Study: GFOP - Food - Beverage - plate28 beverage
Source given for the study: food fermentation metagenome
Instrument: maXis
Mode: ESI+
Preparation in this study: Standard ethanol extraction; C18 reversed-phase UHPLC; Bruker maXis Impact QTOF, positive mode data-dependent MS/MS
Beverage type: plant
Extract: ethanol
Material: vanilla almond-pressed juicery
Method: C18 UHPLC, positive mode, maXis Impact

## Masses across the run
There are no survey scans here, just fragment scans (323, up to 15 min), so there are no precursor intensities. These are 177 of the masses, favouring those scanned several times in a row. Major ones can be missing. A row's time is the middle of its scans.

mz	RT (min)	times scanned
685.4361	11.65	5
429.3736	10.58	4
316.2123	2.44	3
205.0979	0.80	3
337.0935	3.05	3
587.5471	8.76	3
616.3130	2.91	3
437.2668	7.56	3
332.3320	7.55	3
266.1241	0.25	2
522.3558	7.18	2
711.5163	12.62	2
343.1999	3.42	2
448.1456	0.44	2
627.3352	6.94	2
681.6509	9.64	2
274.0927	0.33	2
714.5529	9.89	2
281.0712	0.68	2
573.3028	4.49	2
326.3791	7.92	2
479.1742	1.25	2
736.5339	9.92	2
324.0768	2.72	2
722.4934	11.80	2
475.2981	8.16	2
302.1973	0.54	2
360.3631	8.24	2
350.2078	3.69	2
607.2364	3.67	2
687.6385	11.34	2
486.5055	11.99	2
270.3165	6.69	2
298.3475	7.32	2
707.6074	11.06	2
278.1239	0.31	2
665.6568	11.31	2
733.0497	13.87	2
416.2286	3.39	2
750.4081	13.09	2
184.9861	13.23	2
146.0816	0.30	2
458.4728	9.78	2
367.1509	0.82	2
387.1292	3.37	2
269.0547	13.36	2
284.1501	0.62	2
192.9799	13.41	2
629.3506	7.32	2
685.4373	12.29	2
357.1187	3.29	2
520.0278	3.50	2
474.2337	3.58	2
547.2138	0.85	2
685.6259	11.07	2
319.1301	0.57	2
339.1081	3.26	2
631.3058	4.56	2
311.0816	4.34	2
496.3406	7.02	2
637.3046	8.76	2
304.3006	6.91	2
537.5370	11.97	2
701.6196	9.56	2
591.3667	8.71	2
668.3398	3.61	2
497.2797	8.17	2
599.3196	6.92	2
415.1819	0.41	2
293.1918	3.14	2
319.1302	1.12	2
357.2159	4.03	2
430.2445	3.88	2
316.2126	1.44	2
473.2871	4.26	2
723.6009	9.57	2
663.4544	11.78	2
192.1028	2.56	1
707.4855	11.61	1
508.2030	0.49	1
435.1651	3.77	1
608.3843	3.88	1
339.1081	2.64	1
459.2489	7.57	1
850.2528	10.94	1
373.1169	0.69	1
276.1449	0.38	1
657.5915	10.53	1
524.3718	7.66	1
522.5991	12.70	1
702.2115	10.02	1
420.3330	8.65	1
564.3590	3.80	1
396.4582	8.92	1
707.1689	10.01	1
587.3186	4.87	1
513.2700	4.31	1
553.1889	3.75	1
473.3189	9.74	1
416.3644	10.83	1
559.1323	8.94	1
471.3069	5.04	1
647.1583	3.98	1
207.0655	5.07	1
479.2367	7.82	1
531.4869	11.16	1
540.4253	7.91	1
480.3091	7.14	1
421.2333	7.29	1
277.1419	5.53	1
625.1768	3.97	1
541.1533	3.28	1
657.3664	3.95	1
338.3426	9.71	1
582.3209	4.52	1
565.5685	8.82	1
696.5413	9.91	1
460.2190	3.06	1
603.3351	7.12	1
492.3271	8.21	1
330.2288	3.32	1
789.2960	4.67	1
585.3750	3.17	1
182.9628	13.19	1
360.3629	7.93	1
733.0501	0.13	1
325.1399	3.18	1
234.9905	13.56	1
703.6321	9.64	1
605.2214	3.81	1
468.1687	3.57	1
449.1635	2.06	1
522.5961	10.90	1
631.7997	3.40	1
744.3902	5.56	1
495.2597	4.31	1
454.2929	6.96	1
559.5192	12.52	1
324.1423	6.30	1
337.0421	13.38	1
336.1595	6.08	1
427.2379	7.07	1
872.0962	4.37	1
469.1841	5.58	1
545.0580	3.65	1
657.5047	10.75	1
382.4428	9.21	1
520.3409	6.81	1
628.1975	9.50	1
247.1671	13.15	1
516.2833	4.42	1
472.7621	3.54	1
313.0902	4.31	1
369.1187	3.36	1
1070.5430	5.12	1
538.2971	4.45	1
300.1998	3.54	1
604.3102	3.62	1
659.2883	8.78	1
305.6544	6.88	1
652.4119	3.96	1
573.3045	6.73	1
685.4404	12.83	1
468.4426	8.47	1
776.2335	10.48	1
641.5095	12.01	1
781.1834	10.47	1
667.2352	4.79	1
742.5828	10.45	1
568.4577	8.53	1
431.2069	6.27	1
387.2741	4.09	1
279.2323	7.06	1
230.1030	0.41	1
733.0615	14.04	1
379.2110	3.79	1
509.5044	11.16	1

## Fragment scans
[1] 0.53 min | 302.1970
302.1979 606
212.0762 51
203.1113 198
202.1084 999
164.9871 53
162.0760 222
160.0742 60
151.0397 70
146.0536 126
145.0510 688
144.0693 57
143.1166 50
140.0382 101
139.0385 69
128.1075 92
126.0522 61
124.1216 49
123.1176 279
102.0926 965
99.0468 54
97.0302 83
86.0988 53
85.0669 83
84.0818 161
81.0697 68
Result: Tentatively CC1(C)CC(O)CC(C)(C)N1CCOC(=O)CCC(=O)O (C15H27NO5, [M+H]+). This scan alone may not settle the call. (p = 0.68).
Peak assignments:
- 81.0697 C6H9+
- 84.0818 C5H10N+
- 102.0926 C5H12NO+
- 123.1176 C9H15+ (loss of C6H13NO5)
- 128.1075 C7H14NO+ (loss of C8H14O4)
- 139.0385 C7H7O3+
- 145.0510 C6H9O4+ (loss of C9H19NO)
- 151.0397 C8H7O3+
- 162.0760 C6H12NO4+ (loss of C9H16O)
- 202.1084 C9H16NO4+ (loss of C6H12O)
- 302.1979 C15H28NO5+ precursor
Structure candidates for C15H27NO5 [M+H]+, most likely first:
- CC1(C)CC(O)CC(C)(C)N1CCOC(=O)CCC(=O)O, p=68%
- not listed, p=32%

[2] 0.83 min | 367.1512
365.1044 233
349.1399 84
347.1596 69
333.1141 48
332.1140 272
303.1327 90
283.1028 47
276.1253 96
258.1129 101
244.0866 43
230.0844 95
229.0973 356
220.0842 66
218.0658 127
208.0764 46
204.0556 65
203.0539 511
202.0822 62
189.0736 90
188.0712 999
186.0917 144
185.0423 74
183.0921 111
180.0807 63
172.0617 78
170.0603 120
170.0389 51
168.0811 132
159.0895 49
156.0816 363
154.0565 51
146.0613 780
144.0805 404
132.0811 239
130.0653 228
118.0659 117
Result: Tentatively 1-beta-D-Glucopyranosyl-L-tryptophan, NC(Cc1cn(C2OC(CO)C(O)C(O)C2O)c2ccccc12)C(=O)O (C17H22N2O7, [M+H]+). (p = 0.69). Class: Nucleoside and nucleotide analogues.
Peak assignments:
- 118.0659 C8H8N+
- 130.0653 C9H8N+
- 132.0811 C9H10N+
- 144.0805 C10H10N+
- 146.0613 C9H8NO+
- 156.0816 C11H10N+
- 168.0811 C12H10N+ (loss of C5H13NO7)
- 170.0603 C11H8NO+ (loss of C6H15NO6)
- 172.0617 C7H10NO4+ (loss of C10H13NO3)
- 180.0807 C13H10N+
- 183.0921 C12H11N2+ (loss of C5H12O7)
- 186.0917 C12H12NO+ (loss of C5H11NO6)
- 188.0712 C11H10NO2+ (loss of C6H13NO5)
- 208.0764 C14H10NO+
- 218.0658 C8H12NO6+ (loss of C9H11NO)
- 229.0973 C13H13N2O2+ (loss of C4H10O5)
- 258.1129 C15H16NO3+ (loss of C2H7NO4)
- 276.1253 C15H18NO4+ (loss of C2H5NO3)
- 332.1140 C17H18NO6+ (loss of H2O + NH3)
- 349.1399 C17H21N2O6+ (loss of H2O)
Structure candidates for C17H22N2O7 [M+H]+, most likely first:
- 1-beta-D-Glucopyranosyl-L-tryptophan, NC(Cc1cn(C2OC(CO)C(O)C(O)C2O)c2ccccc12)C(=O)O, p=69%
- Tryptophan 2-C-mannoside, NC(Cc1c(C2OC(CO)C(O)C(O)C2O)[nH]c2ccccc12)C(=O)O, p=9%
- not listed, p=22%

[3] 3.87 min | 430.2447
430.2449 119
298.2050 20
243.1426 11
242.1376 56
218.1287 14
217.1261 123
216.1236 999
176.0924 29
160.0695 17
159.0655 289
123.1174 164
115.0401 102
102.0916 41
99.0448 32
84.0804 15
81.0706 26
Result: [M+H]+ of C21H35NO8, probably COC(=O)CCC(=O)OCCN1C(C)(C)CC(OC(=O)CCC(=O)OC)CC1(C)C. (p = 0.78). Class: Carboxylic acids and derivatives.
Peak assignments:
- 102.0916 C5H12NO+
- 115.0401 C5H7O3+ (*C(=O)CCC(=O)OC)
- 123.1174 C9H15+
- 159.0655 C7H11O4+ (*CCOC(=O)CCC(=O)OC)
- 216.1236 C10H18NO4+
- 430.2449 C21H36NO8+ precursor
Structure candidates for C21H35NO8 [M+H]+, most likely first:
- COC(=O)CCC(=O)OCCN1C(C)(C)CC(OC(=O)CCC(=O)OC)CC1(C)C, p=78%
- not listed, p=22%

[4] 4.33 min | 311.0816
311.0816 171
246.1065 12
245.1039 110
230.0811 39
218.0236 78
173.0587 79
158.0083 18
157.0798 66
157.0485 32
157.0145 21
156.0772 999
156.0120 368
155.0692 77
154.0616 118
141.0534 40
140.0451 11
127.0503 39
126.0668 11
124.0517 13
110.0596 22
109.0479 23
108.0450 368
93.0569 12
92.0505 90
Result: [M+H]+ of C12H14N4O4S, probably Sulfadimethoxine, COc1cc(NS(=O)(=O)c2ccc(N)cc2)nc(OC)n1. (p = 0.79). Class: Benzene and substituted derivatives.
Peak assignments:
- 92.0505 C6H6N+ (*c1ccc(N)cc1)
- 108.0450 C6H6NO+
- 154.0616 C6H8N3O2+ (*Nc1cc(OC)nc(OC)n1)
- 156.0120 C6H6NO2S+ (*S(=O)(=O)c1ccc(N)cc1)
- 156.0772 C6H10N3O2+ (*Nc1cc(OC)nc(OC)n1)
- 218.0236 C6H8N3O4S+ (*S(=O)(=O)Nc1cc(OC)nc(OC)n1)
- 245.1039 C12H13N4O2+ (loss of H2O2S)
- 311.0816 C12H15N4O4S+ precursor
Structure candidates for C12H14N4O4S [M+H]+, most likely first:
- Sulfadimethoxine, COc1cc(NS(=O)(=O)c2ccc(N)cc2)nc(OC)n1, p=79%
- sulphamoprine, COc1cc(OC)nc(NS(=O)(=O)c2ccc(N)cc2)n1, p=9%
- Sulfadoxine, COc1ncnc(NS(=O)(=O)c2ccc(N)cc2)c1OC, p=5%
- not listed, p=7%

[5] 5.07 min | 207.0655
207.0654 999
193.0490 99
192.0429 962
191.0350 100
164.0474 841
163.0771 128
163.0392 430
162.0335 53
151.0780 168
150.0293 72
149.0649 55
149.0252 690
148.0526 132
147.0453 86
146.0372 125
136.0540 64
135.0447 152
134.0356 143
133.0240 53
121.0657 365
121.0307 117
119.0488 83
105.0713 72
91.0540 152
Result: Neutral formula C11H10O4 ([M+H]+); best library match Citropten, SMILES COc1cc(OC)c2ccc(=O)oc2c1. Compound class: Phenylpropanoids and polyketides > Coumarins and derivatives.
Peak assignments:
- 119.0488 C8H7O+ (loss of C3H4O3)
- 121.0657 C8H9O+ (loss of C3H2O3)
- 135.0447 C8H7O2+ (loss of C3H4O2)
- 146.0372 C9H6O2+•
- 147.0453 C9H7O2+ (loss of C2H4O2)
- 148.0526 C9H8O2+•
- 163.0392 C9H7O3+ (loss of C2H4O)
- 164.0474 C9H8O3+•
- 191.0350 C10H7O4+ (loss of CH4)
- 192.0429 C10H8O4+•
- 207.0654 C11H11O4+ precursor

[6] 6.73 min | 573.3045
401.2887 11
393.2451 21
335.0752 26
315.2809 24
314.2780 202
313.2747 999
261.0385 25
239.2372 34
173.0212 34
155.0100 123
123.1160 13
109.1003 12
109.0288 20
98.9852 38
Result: Probably LPI 16:0, C25H49O12P, as [M+H]+. (p = 0.90).
Peak assignments:
- 155.0100 C3H8O5P+
- 313.2747 C19H37O3+

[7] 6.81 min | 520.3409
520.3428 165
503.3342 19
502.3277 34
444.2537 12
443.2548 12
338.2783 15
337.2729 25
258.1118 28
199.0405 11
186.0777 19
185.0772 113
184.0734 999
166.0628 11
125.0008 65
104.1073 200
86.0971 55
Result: Fragments are those of a lysophosphatidylcholine. Mass fits LPC 18:2, C26H50NO7P, as [M+H]+.
Peak assignments:
- 86.0971 C5H12N+
- 104.1073 C5H14NO+
- 125.0008 C2H6O4P+
- 184.0734 C5H15NO4P+
- 520.3428 C26H51NO7P+ precursor

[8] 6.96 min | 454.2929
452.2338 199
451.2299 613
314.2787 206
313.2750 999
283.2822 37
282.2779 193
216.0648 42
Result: Fragments are those of a lysophosphatidylethanolamine. Mass fits LPE 16:0, C21H44NO7P, as [M+H]+. Branching and the place of the chain on the backbone are not determined.
Peak assignments:
- 216.0648 C5H15NO6P+
- 313.2750 C19H37O3+ (loss of C2H8NO4P)

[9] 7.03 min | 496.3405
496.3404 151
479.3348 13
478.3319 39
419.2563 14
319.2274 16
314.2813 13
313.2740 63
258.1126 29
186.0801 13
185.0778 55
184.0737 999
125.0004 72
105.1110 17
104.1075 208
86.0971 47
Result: [M+H]+ of LPC 16:0, C24H50NO7P (rule-based lipid annotation). The spectrum gives chain length, not branching or attachment site.
Peak assignments:
- 86.0971 C5H12N+
- 104.1075 C5H14NO+
- 125.0004 C2H6O4P+
- 184.0737 C5H15NO4P+
- 313.2740 C19H37O3+ (loss of C5H14NO4P)
- 496.3404 C24H51NO7P+ precursor

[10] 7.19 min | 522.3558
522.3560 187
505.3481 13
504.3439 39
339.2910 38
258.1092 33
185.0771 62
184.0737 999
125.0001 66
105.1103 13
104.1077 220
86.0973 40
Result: Fragments are those of a lysophosphatidylcholine. Mass fits LPC 18:1, C26H52NO7P, as [M+H]+.
Peak assignments:
- 104.1077 C5H14NO+
- 125.0001 C2H6O4P+
- 184.0737 C5H15NO4P+
- 522.3560 C26H53NO7P+ precursor

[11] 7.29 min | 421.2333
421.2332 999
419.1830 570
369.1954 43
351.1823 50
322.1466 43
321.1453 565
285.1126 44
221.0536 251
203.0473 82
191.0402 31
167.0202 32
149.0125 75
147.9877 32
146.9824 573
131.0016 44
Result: [M+Na]+ of C18H39O7P, probably Tri(butoxyethyl)phosphate, CCCCOCCOP(=O)(OCCOCCCC)OCCOCCCC. (p = 0.85). Class: Organic phosphoric acids and derivatives. This scan alone may not settle the call.
Peak assignments:
- 146.9824 C2H5NaO4P+
- 321.1453 C12H27NaO6P+ (loss of C6H12O)
- 421.2332 C18H39NaO7P+ precursor
Structure candidates for C18H39O7P [M+Na]+, most likely first:
- Tri(butoxyethyl)phosphate, CCCCOCCOP(=O)(OCCOCCCC)OCCOCCCC, p=85%
- not listed, p=15%

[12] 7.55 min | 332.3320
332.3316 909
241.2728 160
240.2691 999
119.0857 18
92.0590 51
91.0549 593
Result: Benzyl-dimethyl-tetradecylammonium, CCCCCCCCCCCCCC[N+](C)(C)Cc1ccccc1 or a close isomer (C23H42N, [M]+). (p = 0.97). Class: Benzene and substituted derivatives.
Peak assignments:
- 91.0549 C7H7+
- 240.2691 C16H34N+ (loss of C7H8)
- 332.3316 C23H42N+ precursor

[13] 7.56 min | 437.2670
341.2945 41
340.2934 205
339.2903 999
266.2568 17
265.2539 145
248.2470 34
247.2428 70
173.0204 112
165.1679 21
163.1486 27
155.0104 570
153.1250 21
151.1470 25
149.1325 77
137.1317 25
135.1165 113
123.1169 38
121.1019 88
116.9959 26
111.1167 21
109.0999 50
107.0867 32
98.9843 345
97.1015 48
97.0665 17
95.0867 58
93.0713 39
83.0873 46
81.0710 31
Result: LPA 18:1, C21H41O7P, [M+H]+ (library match). The chain is known only by its carbons and double bonds. Compound class: lysophosphatidic acid.
Peak assignments:
- 81.0710 C6H9+
- 95.0867 C7H11+
- 97.1015 C7H13+
- 98.9843 H4O4P+
- 107.0867 C8H11+
- 111.1167 C8H15+
- 121.1019 C9H13+
- 123.1169 C9H15+
- 135.1165 C10H15+
- 149.1325 C11H17+
- 155.0104 C3H8O5P+
- 163.1486 C12H19+
- 247.2428 C18H31+
- 265.2539 C18H33O+ (loss of C3H9O6P)
- 339.2903 C21H39O3+ (loss of H3PO4)

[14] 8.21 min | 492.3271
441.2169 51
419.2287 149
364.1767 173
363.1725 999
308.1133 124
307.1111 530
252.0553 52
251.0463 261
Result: Tentatively bis(2,4-ditert-butylphenyl) hydrogen phosphate, CC(C)(C)c1ccc(OP(=O)(O)Oc2ccc(C(C)(C)C)cc2C(C)(C)C)c(C(C)(C)C)c1 (C28H43O4P, [M+NH4]+). (p = 0.63). Class: Organic phosphoric acids and derivatives.
Peak assignments:
- 307.1111 C16H20O4P+ (loss of C12H27N)
- 363.1725 C20H28O4P+ (loss of C8H19N)
Structure candidates for C28H43O4P [M+NH4]+, most likely first:
- bis(2,4-ditert-butylphenyl) hydrogen phosphate, CC(C)(C)c1ccc(OP(=O)(O)Oc2ccc(C(C)(C)C)cc2C(C)(C)C)c(C(C)(C)C)c1, p=63%
- bis(2,6-ditert-butylphenyl) hydrogen phosphate, CC(C)(C)c1cccc(C(C)(C)C)c1OP(=O)(O)Oc1c(C(C)(C)C)cccc1C(C)(C)C, p=4%
- bis(3,5-ditert-butylphenyl) hydrogen phosphate, CC(C)(C)c1cc(OP(=O)(O)Oc2cc(C(C)(C)C)cc(C(C)(C)C)c2)cc(C(C)(C)C)c1, p=3%
- not listed, p=30%

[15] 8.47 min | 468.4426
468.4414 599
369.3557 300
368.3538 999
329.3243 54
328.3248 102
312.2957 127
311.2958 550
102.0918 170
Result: [M+H]+ of C29H57NO3; a weak lead is CCCCCCCCCCCCCCCCCC(=O)OCCN1C(C)(C)CC(O)CC1(C)C or something close to it. (p = 0.63). Class: Fatty Acyls.
Peak assignments:
- 102.0918 C5H12NO+
- 311.2958 C20H39O2+ (loss of C9H19NO)
- 368.3538 C23H46NO2+ (loss of C6H12O)
- 468.4414 C29H58NO3+ precursor

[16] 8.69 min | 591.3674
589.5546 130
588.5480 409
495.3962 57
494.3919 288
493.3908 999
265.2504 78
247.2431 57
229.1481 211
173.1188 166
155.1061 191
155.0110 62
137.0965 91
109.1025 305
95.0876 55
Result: A weak lead: PA 27:2;O, C30H55O9P, [M+H]+. (p = 0.65).
Peak assignments:
- 109.1025 C8H13+
- 137.0965 C9H13O+
- 155.0110 C3H8O5P+
- 173.1188 C9H17O3+
- 247.2431 C18H31+
- 493.3908 C30H53O5+ (loss of H3PO4)

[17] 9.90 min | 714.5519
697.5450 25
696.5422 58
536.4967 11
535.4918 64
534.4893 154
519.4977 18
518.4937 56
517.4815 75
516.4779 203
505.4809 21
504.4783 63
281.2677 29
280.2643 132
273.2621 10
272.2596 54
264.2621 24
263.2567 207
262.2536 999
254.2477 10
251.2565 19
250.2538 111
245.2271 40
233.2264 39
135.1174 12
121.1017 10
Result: A weak lead: HexCer 34:2;O3, C40H75NO9, [M+H]+. (p = 0.53).
Peak assignments:
- 245.2271 C18H29+
- 250.2538 C17H32N+
- 262.2536 C18H32N+
- 272.2596 C16H34NO2+
- 280.2643 C18H34NO+
- 504.4783 C33H62NO2+
- 516.4779 C34H62NO2+ (loss of C6H14O7)
- 518.4937 C34H64NO2+ (loss of C6H12O7)
- 534.4893 C34H64NO3+ (loss of C6H12O6)
- 696.5422 C40H74NO8+ (loss of H2O)

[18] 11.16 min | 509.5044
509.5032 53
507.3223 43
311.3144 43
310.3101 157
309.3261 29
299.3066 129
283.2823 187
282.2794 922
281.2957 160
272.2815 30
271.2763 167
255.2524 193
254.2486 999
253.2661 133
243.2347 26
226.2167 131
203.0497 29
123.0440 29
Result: [M+H]+ of C32H64N2O2; a weak lead is N-[2-(tetradecanoylamino)ethyl]hexadecanamide, CCCCCCCCCCCCCCCC(=O)NCCNC(=O)CCCCCCCCCCCCC or something close to it. (p = 0.50). Class: Fatty Acyls.
Peak assignments:
- 226.2167 C14H28NO+
- 254.2486 C16H32NO+
- 271.2763 C16H35N2O+
- 281.2957 C18H37N2+
- 282.2794 C18H36NO+
- 299.3066 C18H39N2O+
- 310.3101 C20H40NO+ (loss of C12H25NO)
- 509.5032 C32H65N2O2+ precursor

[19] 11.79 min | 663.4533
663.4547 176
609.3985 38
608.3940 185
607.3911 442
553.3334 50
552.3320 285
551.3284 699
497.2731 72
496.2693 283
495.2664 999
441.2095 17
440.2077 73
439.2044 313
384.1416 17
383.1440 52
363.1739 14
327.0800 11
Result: C42H63O4P, seen as [M+H]+. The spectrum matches Tris(2,4-di-tert-butylphenyl)phosphate, CC(C)(C)c1ccc(OP(=O)(Oc2ccc(C(C)(C)C)cc2C(C)(C)C)Oc2ccc(C(C)(C)C)cc2C(C)(C)C)c(C(C)(C)C)c1 (MSI level 2). Belongs to Organic acids and derivatives > Organic phosphoric acids and derivatives.
Peak assignments:
- 327.0800 C18H16O4P+
- 383.1440 C22H24O4P+
- 439.2044 C26H32O4P+
- 495.2664 C30H40O4P+ (loss of C12H24)
- 551.3284 C34H48O4P+ (loss of C8H16)
- 607.3911 C38H56O4P+ (loss of C4H8)
- 663.4547 C42H64O4P+ precursor

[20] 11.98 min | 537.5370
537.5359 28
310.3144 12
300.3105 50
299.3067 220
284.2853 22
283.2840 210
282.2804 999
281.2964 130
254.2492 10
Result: [M+H]+ of C34H68N2O2; a weak lead is N-[2-(hexadecanoylamino)ethyl]hexadecanamide, CCCCCCCCCCCCCCCC(=O)NCCNC(=O)CCCCCCCCCCCCCCC or something close to it. (p = 0.68). Class: Fatty Acyls.
Peak assignments:
- 281.2964 C18H37N2+
- 282.2804 C18H36NO+
- 299.3067 C18H39N2O+
- 537.5359 C34H69N2O2+ precursor

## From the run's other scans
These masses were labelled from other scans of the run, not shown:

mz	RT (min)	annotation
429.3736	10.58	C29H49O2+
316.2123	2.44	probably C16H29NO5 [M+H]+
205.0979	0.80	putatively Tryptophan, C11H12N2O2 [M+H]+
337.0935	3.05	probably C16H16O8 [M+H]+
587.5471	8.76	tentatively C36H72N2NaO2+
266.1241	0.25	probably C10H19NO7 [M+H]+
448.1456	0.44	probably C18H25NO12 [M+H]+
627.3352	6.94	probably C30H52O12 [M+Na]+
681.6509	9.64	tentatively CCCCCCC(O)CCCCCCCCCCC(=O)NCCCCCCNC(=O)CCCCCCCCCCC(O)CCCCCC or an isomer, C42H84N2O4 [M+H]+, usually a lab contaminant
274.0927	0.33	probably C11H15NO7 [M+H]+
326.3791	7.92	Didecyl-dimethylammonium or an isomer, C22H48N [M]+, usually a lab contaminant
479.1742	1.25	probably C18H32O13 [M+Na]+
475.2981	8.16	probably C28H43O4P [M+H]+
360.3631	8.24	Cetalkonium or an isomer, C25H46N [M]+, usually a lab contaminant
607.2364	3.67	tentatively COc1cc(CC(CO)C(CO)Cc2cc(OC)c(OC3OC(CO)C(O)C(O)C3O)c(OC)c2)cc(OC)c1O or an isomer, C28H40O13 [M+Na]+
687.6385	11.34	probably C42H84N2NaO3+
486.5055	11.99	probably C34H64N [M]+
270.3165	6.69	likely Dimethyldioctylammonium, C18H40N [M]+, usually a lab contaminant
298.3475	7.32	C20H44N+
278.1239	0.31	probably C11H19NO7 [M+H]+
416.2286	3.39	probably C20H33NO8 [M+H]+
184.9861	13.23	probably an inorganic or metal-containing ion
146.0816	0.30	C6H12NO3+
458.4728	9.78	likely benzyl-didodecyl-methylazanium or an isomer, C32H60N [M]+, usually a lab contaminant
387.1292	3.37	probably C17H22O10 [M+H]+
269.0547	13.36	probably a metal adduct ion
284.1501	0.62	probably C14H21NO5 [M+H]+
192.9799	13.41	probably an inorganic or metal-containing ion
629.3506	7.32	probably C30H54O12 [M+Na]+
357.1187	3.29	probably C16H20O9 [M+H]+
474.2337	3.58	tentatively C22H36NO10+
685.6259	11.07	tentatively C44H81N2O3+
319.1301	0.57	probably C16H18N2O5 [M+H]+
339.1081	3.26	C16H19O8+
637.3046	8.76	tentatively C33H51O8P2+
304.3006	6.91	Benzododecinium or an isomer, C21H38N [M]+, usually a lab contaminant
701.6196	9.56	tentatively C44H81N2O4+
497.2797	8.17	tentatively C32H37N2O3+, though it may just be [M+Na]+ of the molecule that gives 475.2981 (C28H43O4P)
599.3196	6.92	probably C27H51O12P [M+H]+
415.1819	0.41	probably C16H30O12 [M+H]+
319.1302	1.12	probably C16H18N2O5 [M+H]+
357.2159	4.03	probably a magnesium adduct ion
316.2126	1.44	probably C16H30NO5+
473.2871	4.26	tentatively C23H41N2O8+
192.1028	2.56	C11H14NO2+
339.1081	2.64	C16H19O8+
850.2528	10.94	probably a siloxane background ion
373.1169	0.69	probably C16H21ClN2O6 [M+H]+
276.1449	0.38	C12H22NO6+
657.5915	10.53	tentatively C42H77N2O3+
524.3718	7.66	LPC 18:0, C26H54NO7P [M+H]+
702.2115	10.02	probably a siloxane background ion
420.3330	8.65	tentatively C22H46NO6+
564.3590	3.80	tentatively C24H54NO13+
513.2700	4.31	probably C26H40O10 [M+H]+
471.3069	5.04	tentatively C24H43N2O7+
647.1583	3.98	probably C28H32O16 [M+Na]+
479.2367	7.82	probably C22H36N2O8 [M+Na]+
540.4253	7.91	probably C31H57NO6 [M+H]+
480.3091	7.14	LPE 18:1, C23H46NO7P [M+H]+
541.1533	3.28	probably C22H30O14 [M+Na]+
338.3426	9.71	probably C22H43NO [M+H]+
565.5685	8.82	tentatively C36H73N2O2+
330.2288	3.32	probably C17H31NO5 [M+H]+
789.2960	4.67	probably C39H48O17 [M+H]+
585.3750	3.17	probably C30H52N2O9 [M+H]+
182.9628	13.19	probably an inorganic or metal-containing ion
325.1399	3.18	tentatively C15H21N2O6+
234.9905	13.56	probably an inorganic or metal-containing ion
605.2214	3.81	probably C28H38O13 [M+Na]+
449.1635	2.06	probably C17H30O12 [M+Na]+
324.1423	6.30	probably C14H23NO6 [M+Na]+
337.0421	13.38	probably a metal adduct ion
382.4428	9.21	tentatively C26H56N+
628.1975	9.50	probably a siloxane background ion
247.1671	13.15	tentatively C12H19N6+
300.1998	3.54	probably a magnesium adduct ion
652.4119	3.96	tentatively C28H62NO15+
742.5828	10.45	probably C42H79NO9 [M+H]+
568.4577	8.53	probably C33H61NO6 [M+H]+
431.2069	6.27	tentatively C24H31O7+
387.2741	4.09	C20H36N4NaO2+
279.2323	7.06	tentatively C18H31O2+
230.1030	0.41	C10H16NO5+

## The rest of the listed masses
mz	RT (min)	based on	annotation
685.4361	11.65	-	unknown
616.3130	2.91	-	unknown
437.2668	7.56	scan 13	putatively LPA 18:1, C21H41O7P [M+H]+
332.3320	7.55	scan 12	Benzyl-dimethyl-tetradecylammonium or an isomer, C23H42N [M]+, usually a lab contaminant
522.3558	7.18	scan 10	LPC 18:1, C26H52NO7P [M+H]+
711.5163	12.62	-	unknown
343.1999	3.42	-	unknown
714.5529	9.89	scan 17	tentatively HexCer 34:2;O3, C40H75NO9 [M+H]+
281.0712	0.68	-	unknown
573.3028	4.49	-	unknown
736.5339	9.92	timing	probably [M+Na]+ of the molecule that gives 714.5529 (tentatively HexCer 34:2;O3)
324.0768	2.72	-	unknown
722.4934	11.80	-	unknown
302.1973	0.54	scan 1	tentatively CC1(C)CC(O)CC(C)(C)N1CCOC(=O)CCC(=O)O, C15H27NO5 [M+H]+, usually a lab contaminant
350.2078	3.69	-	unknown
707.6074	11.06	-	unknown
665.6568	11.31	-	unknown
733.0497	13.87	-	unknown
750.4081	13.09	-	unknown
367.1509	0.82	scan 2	tentatively 1-beta-D-Glucopyranosyl-L-tryptophan, C17H22N2O7 [M+H]+
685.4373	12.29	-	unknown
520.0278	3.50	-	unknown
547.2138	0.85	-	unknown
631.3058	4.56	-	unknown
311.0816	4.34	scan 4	likely Sulfadimethoxine, C12H14N4O4S [M+H]+, often an added standard
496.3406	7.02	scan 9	LPC 16:0, C24H50NO7P [M+H]+
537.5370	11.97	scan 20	tentatively N-[2-(hexadecanoylamino)ethyl]hexadecanamide or an isomer, C34H68N2O2 [M+H]+, usually a lab contaminant
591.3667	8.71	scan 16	tentatively PA 27:2;O, C30H55O9P [M+H]+
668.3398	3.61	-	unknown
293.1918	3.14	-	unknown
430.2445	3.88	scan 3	likely COC(=O)CCC(=O)OCCN1C(C)(C)CC(OC(=O)CCC(=O)OC)CC1(C)C, C21H35NO8 [M+H]+, usually a lab contaminant
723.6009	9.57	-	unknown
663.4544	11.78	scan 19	putatively Tris(2,4-di-tert-butylphenyl)phosphate, C42H63O4P [M+H]+, usually a lab contaminant
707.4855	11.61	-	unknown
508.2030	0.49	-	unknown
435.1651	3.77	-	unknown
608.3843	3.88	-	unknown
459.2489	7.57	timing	probably [M+Na]+ of the molecule that gives 437.2668 (putatively LPA 18:1)
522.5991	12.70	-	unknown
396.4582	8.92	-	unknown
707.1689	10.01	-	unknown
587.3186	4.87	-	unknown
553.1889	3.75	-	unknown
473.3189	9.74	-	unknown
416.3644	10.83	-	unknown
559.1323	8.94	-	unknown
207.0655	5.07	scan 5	putatively Citropten, C11H10O4 [M+H]+
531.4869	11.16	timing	probably [M+Na]+ of the molecule that gives 509.5044 (C32H64N2O2), usually a lab contaminant
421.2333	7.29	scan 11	likely Tri(butoxyethyl)phosphate, C18H39O7P [M+Na]+, usually a lab contaminant
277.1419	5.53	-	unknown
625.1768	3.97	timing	probably [M+H]+ of the molecule that gives 647.1583 (C28H32O16)
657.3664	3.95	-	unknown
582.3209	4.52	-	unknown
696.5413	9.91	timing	probably [M+H-H2O]+ of the molecule that gives 714.5529 (tentatively HexCer 34:2;O3)
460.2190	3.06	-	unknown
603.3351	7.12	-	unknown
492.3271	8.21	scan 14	tentatively bis(2,4-ditert-butylphenyl) hydrogen phosphate, C28H43O4P [M+NH4]+, usually a lab contaminant
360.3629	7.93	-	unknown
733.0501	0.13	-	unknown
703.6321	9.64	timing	probably [M+Na]+ of the molecule that gives 681.6509 (C42H84N2O4), usually a lab contaminant
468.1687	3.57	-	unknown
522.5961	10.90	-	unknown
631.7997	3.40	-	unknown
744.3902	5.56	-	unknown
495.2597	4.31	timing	probably [M+H-H2O]+ of the molecule that gives 513.2700 (C26H40O10)
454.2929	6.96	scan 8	LPE 16:0, C21H44NO7P [M+H]+
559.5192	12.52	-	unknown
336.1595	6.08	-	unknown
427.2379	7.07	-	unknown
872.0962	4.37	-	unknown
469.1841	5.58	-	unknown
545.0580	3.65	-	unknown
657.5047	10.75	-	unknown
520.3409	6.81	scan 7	LPC 18:2, C26H50NO7P [M+H]+
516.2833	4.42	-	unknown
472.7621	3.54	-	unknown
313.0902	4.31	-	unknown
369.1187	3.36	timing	probably [M+H-H2O]+ of the molecule that gives 387.1292 (C17H22O10)
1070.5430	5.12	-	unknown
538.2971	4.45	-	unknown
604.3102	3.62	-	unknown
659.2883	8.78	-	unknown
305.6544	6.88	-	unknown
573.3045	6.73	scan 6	likely LPI 16:0, C25H49O12P [M+H]+
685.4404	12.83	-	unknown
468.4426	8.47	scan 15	tentatively CCCCCCCCCCCCCCCCCC(=O)OCCN1C(C)(C)CC(O)CC1(C)C or an isomer, C29H57NO3 [M+H]+, usually a lab contaminant
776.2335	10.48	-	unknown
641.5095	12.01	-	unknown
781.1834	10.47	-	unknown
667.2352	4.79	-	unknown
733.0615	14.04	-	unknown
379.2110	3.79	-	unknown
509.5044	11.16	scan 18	tentatively N-[2-(tetradecanoylamino)ethyl]hexadecanamide or an isomer, C32H64N2O2 [M+H]+, usually a lab contaminant

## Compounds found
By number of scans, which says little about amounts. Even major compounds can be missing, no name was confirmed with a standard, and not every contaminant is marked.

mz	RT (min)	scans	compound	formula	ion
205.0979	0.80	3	putatively Tryptophan	C11H12N2O2	[M+H]+
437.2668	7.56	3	putatively LPA 18:1	C21H41O7P	[M+H]+
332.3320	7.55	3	Benzyl-dimethyl-tetradecylammonium or an isomer, usually a lab contaminant	C23H42N	[M]+
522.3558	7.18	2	LPC 18:1	C26H52NO7P	[M+H]+
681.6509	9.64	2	tentatively CCCCCCC(O)CCCCCCCCCCC(=O)NCCCCCCNC(=O)CCCCCCCCCCC(O)CCCCCC or an isomer, usually a lab contaminant	C42H84N2O4	[M+H]+
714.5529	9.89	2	tentatively HexCer 34:2;O3	C40H75NO9	[M+H]+
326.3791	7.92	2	Didecyl-dimethylammonium or an isomer, usually a lab contaminant	C22H48N	[M]+
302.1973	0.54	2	tentatively CC1(C)CC(O)CC(C)(C)N1CCOC(=O)CCC(=O)O, usually a lab contaminant	C15H27NO5	[M+H]+
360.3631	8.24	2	Cetalkonium or an isomer, usually a lab contaminant	C25H46N	[M]+
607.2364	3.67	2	tentatively COc1cc(CC(CO)C(CO)Cc2cc(OC)c(OC3OC(CO)C(O)C(O)C3O)c(OC)c2)cc(OC)c1O or an isomer	C28H40O13	[M+Na]+
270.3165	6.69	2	likely Dimethyldioctylammonium, usually a lab contaminant	C18H40N	[M]+
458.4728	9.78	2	likely benzyl-didodecyl-methylazanium or an isomer, usually a lab contaminant	C32H60N	[M]+
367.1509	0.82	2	tentatively 1-beta-D-Glucopyranosyl-L-tryptophan	C17H22N2O7	[M+H]+
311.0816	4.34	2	likely Sulfadimethoxine, often an added standard	C12H14N4O4S	[M+H]+
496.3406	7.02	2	LPC 16:0	C24H50NO7P	[M+H]+
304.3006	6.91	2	Benzododecinium or an isomer, usually a lab contaminant	C21H38N	[M]+
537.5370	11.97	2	tentatively N-[2-(hexadecanoylamino)ethyl]hexadecanamide or an isomer, usually a lab contaminant	C34H68N2O2	[M+H]+
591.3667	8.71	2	tentatively PA 27:2;O	C30H55O9P	[M+H]+
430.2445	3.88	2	likely COC(=O)CCC(=O)OCCN1C(C)(C)CC(OC(=O)CCC(=O)OC)CC1(C)C, usually a lab contaminant	C21H35NO8	[M+H]+
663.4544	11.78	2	putatively Tris(2,4-di-tert-butylphenyl)phosphate, usually a lab contaminant	C42H63O4P	[M+H]+
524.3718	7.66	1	LPC 18:0	C26H54NO7P	[M+H]+
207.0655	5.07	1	putatively Citropten	C11H10O4	[M+H]+
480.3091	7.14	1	LPE 18:1	C23H46NO7P	[M+H]+
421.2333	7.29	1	likely Tri(butoxyethyl)phosphate, usually a lab contaminant	C18H39O7P	[M+Na]+
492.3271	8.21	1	tentatively bis(2,4-ditert-butylphenyl) hydrogen phosphate, usually a lab contaminant	C28H43O4P	[M+NH4]+
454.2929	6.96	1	LPE 16:0	C21H44NO7P	[M+H]+
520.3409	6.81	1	LPC 18:2	C26H50NO7P	[M+H]+
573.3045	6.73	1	likely LPI 16:0	C25H49O12P	[M+H]+
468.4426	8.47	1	tentatively CCCCCCCCCCCCCCCCCC(=O)OCCN1C(C)(C)CC(O)CC1(C)C or an isomer, usually a lab contaminant	C29H57NO3	[M+H]+
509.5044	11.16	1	tentatively N-[2-(tetradecanoylamino)ethyl]hexadecanamide or an isomer, usually a lab contaminant	C32H64N2O2	[M+H]+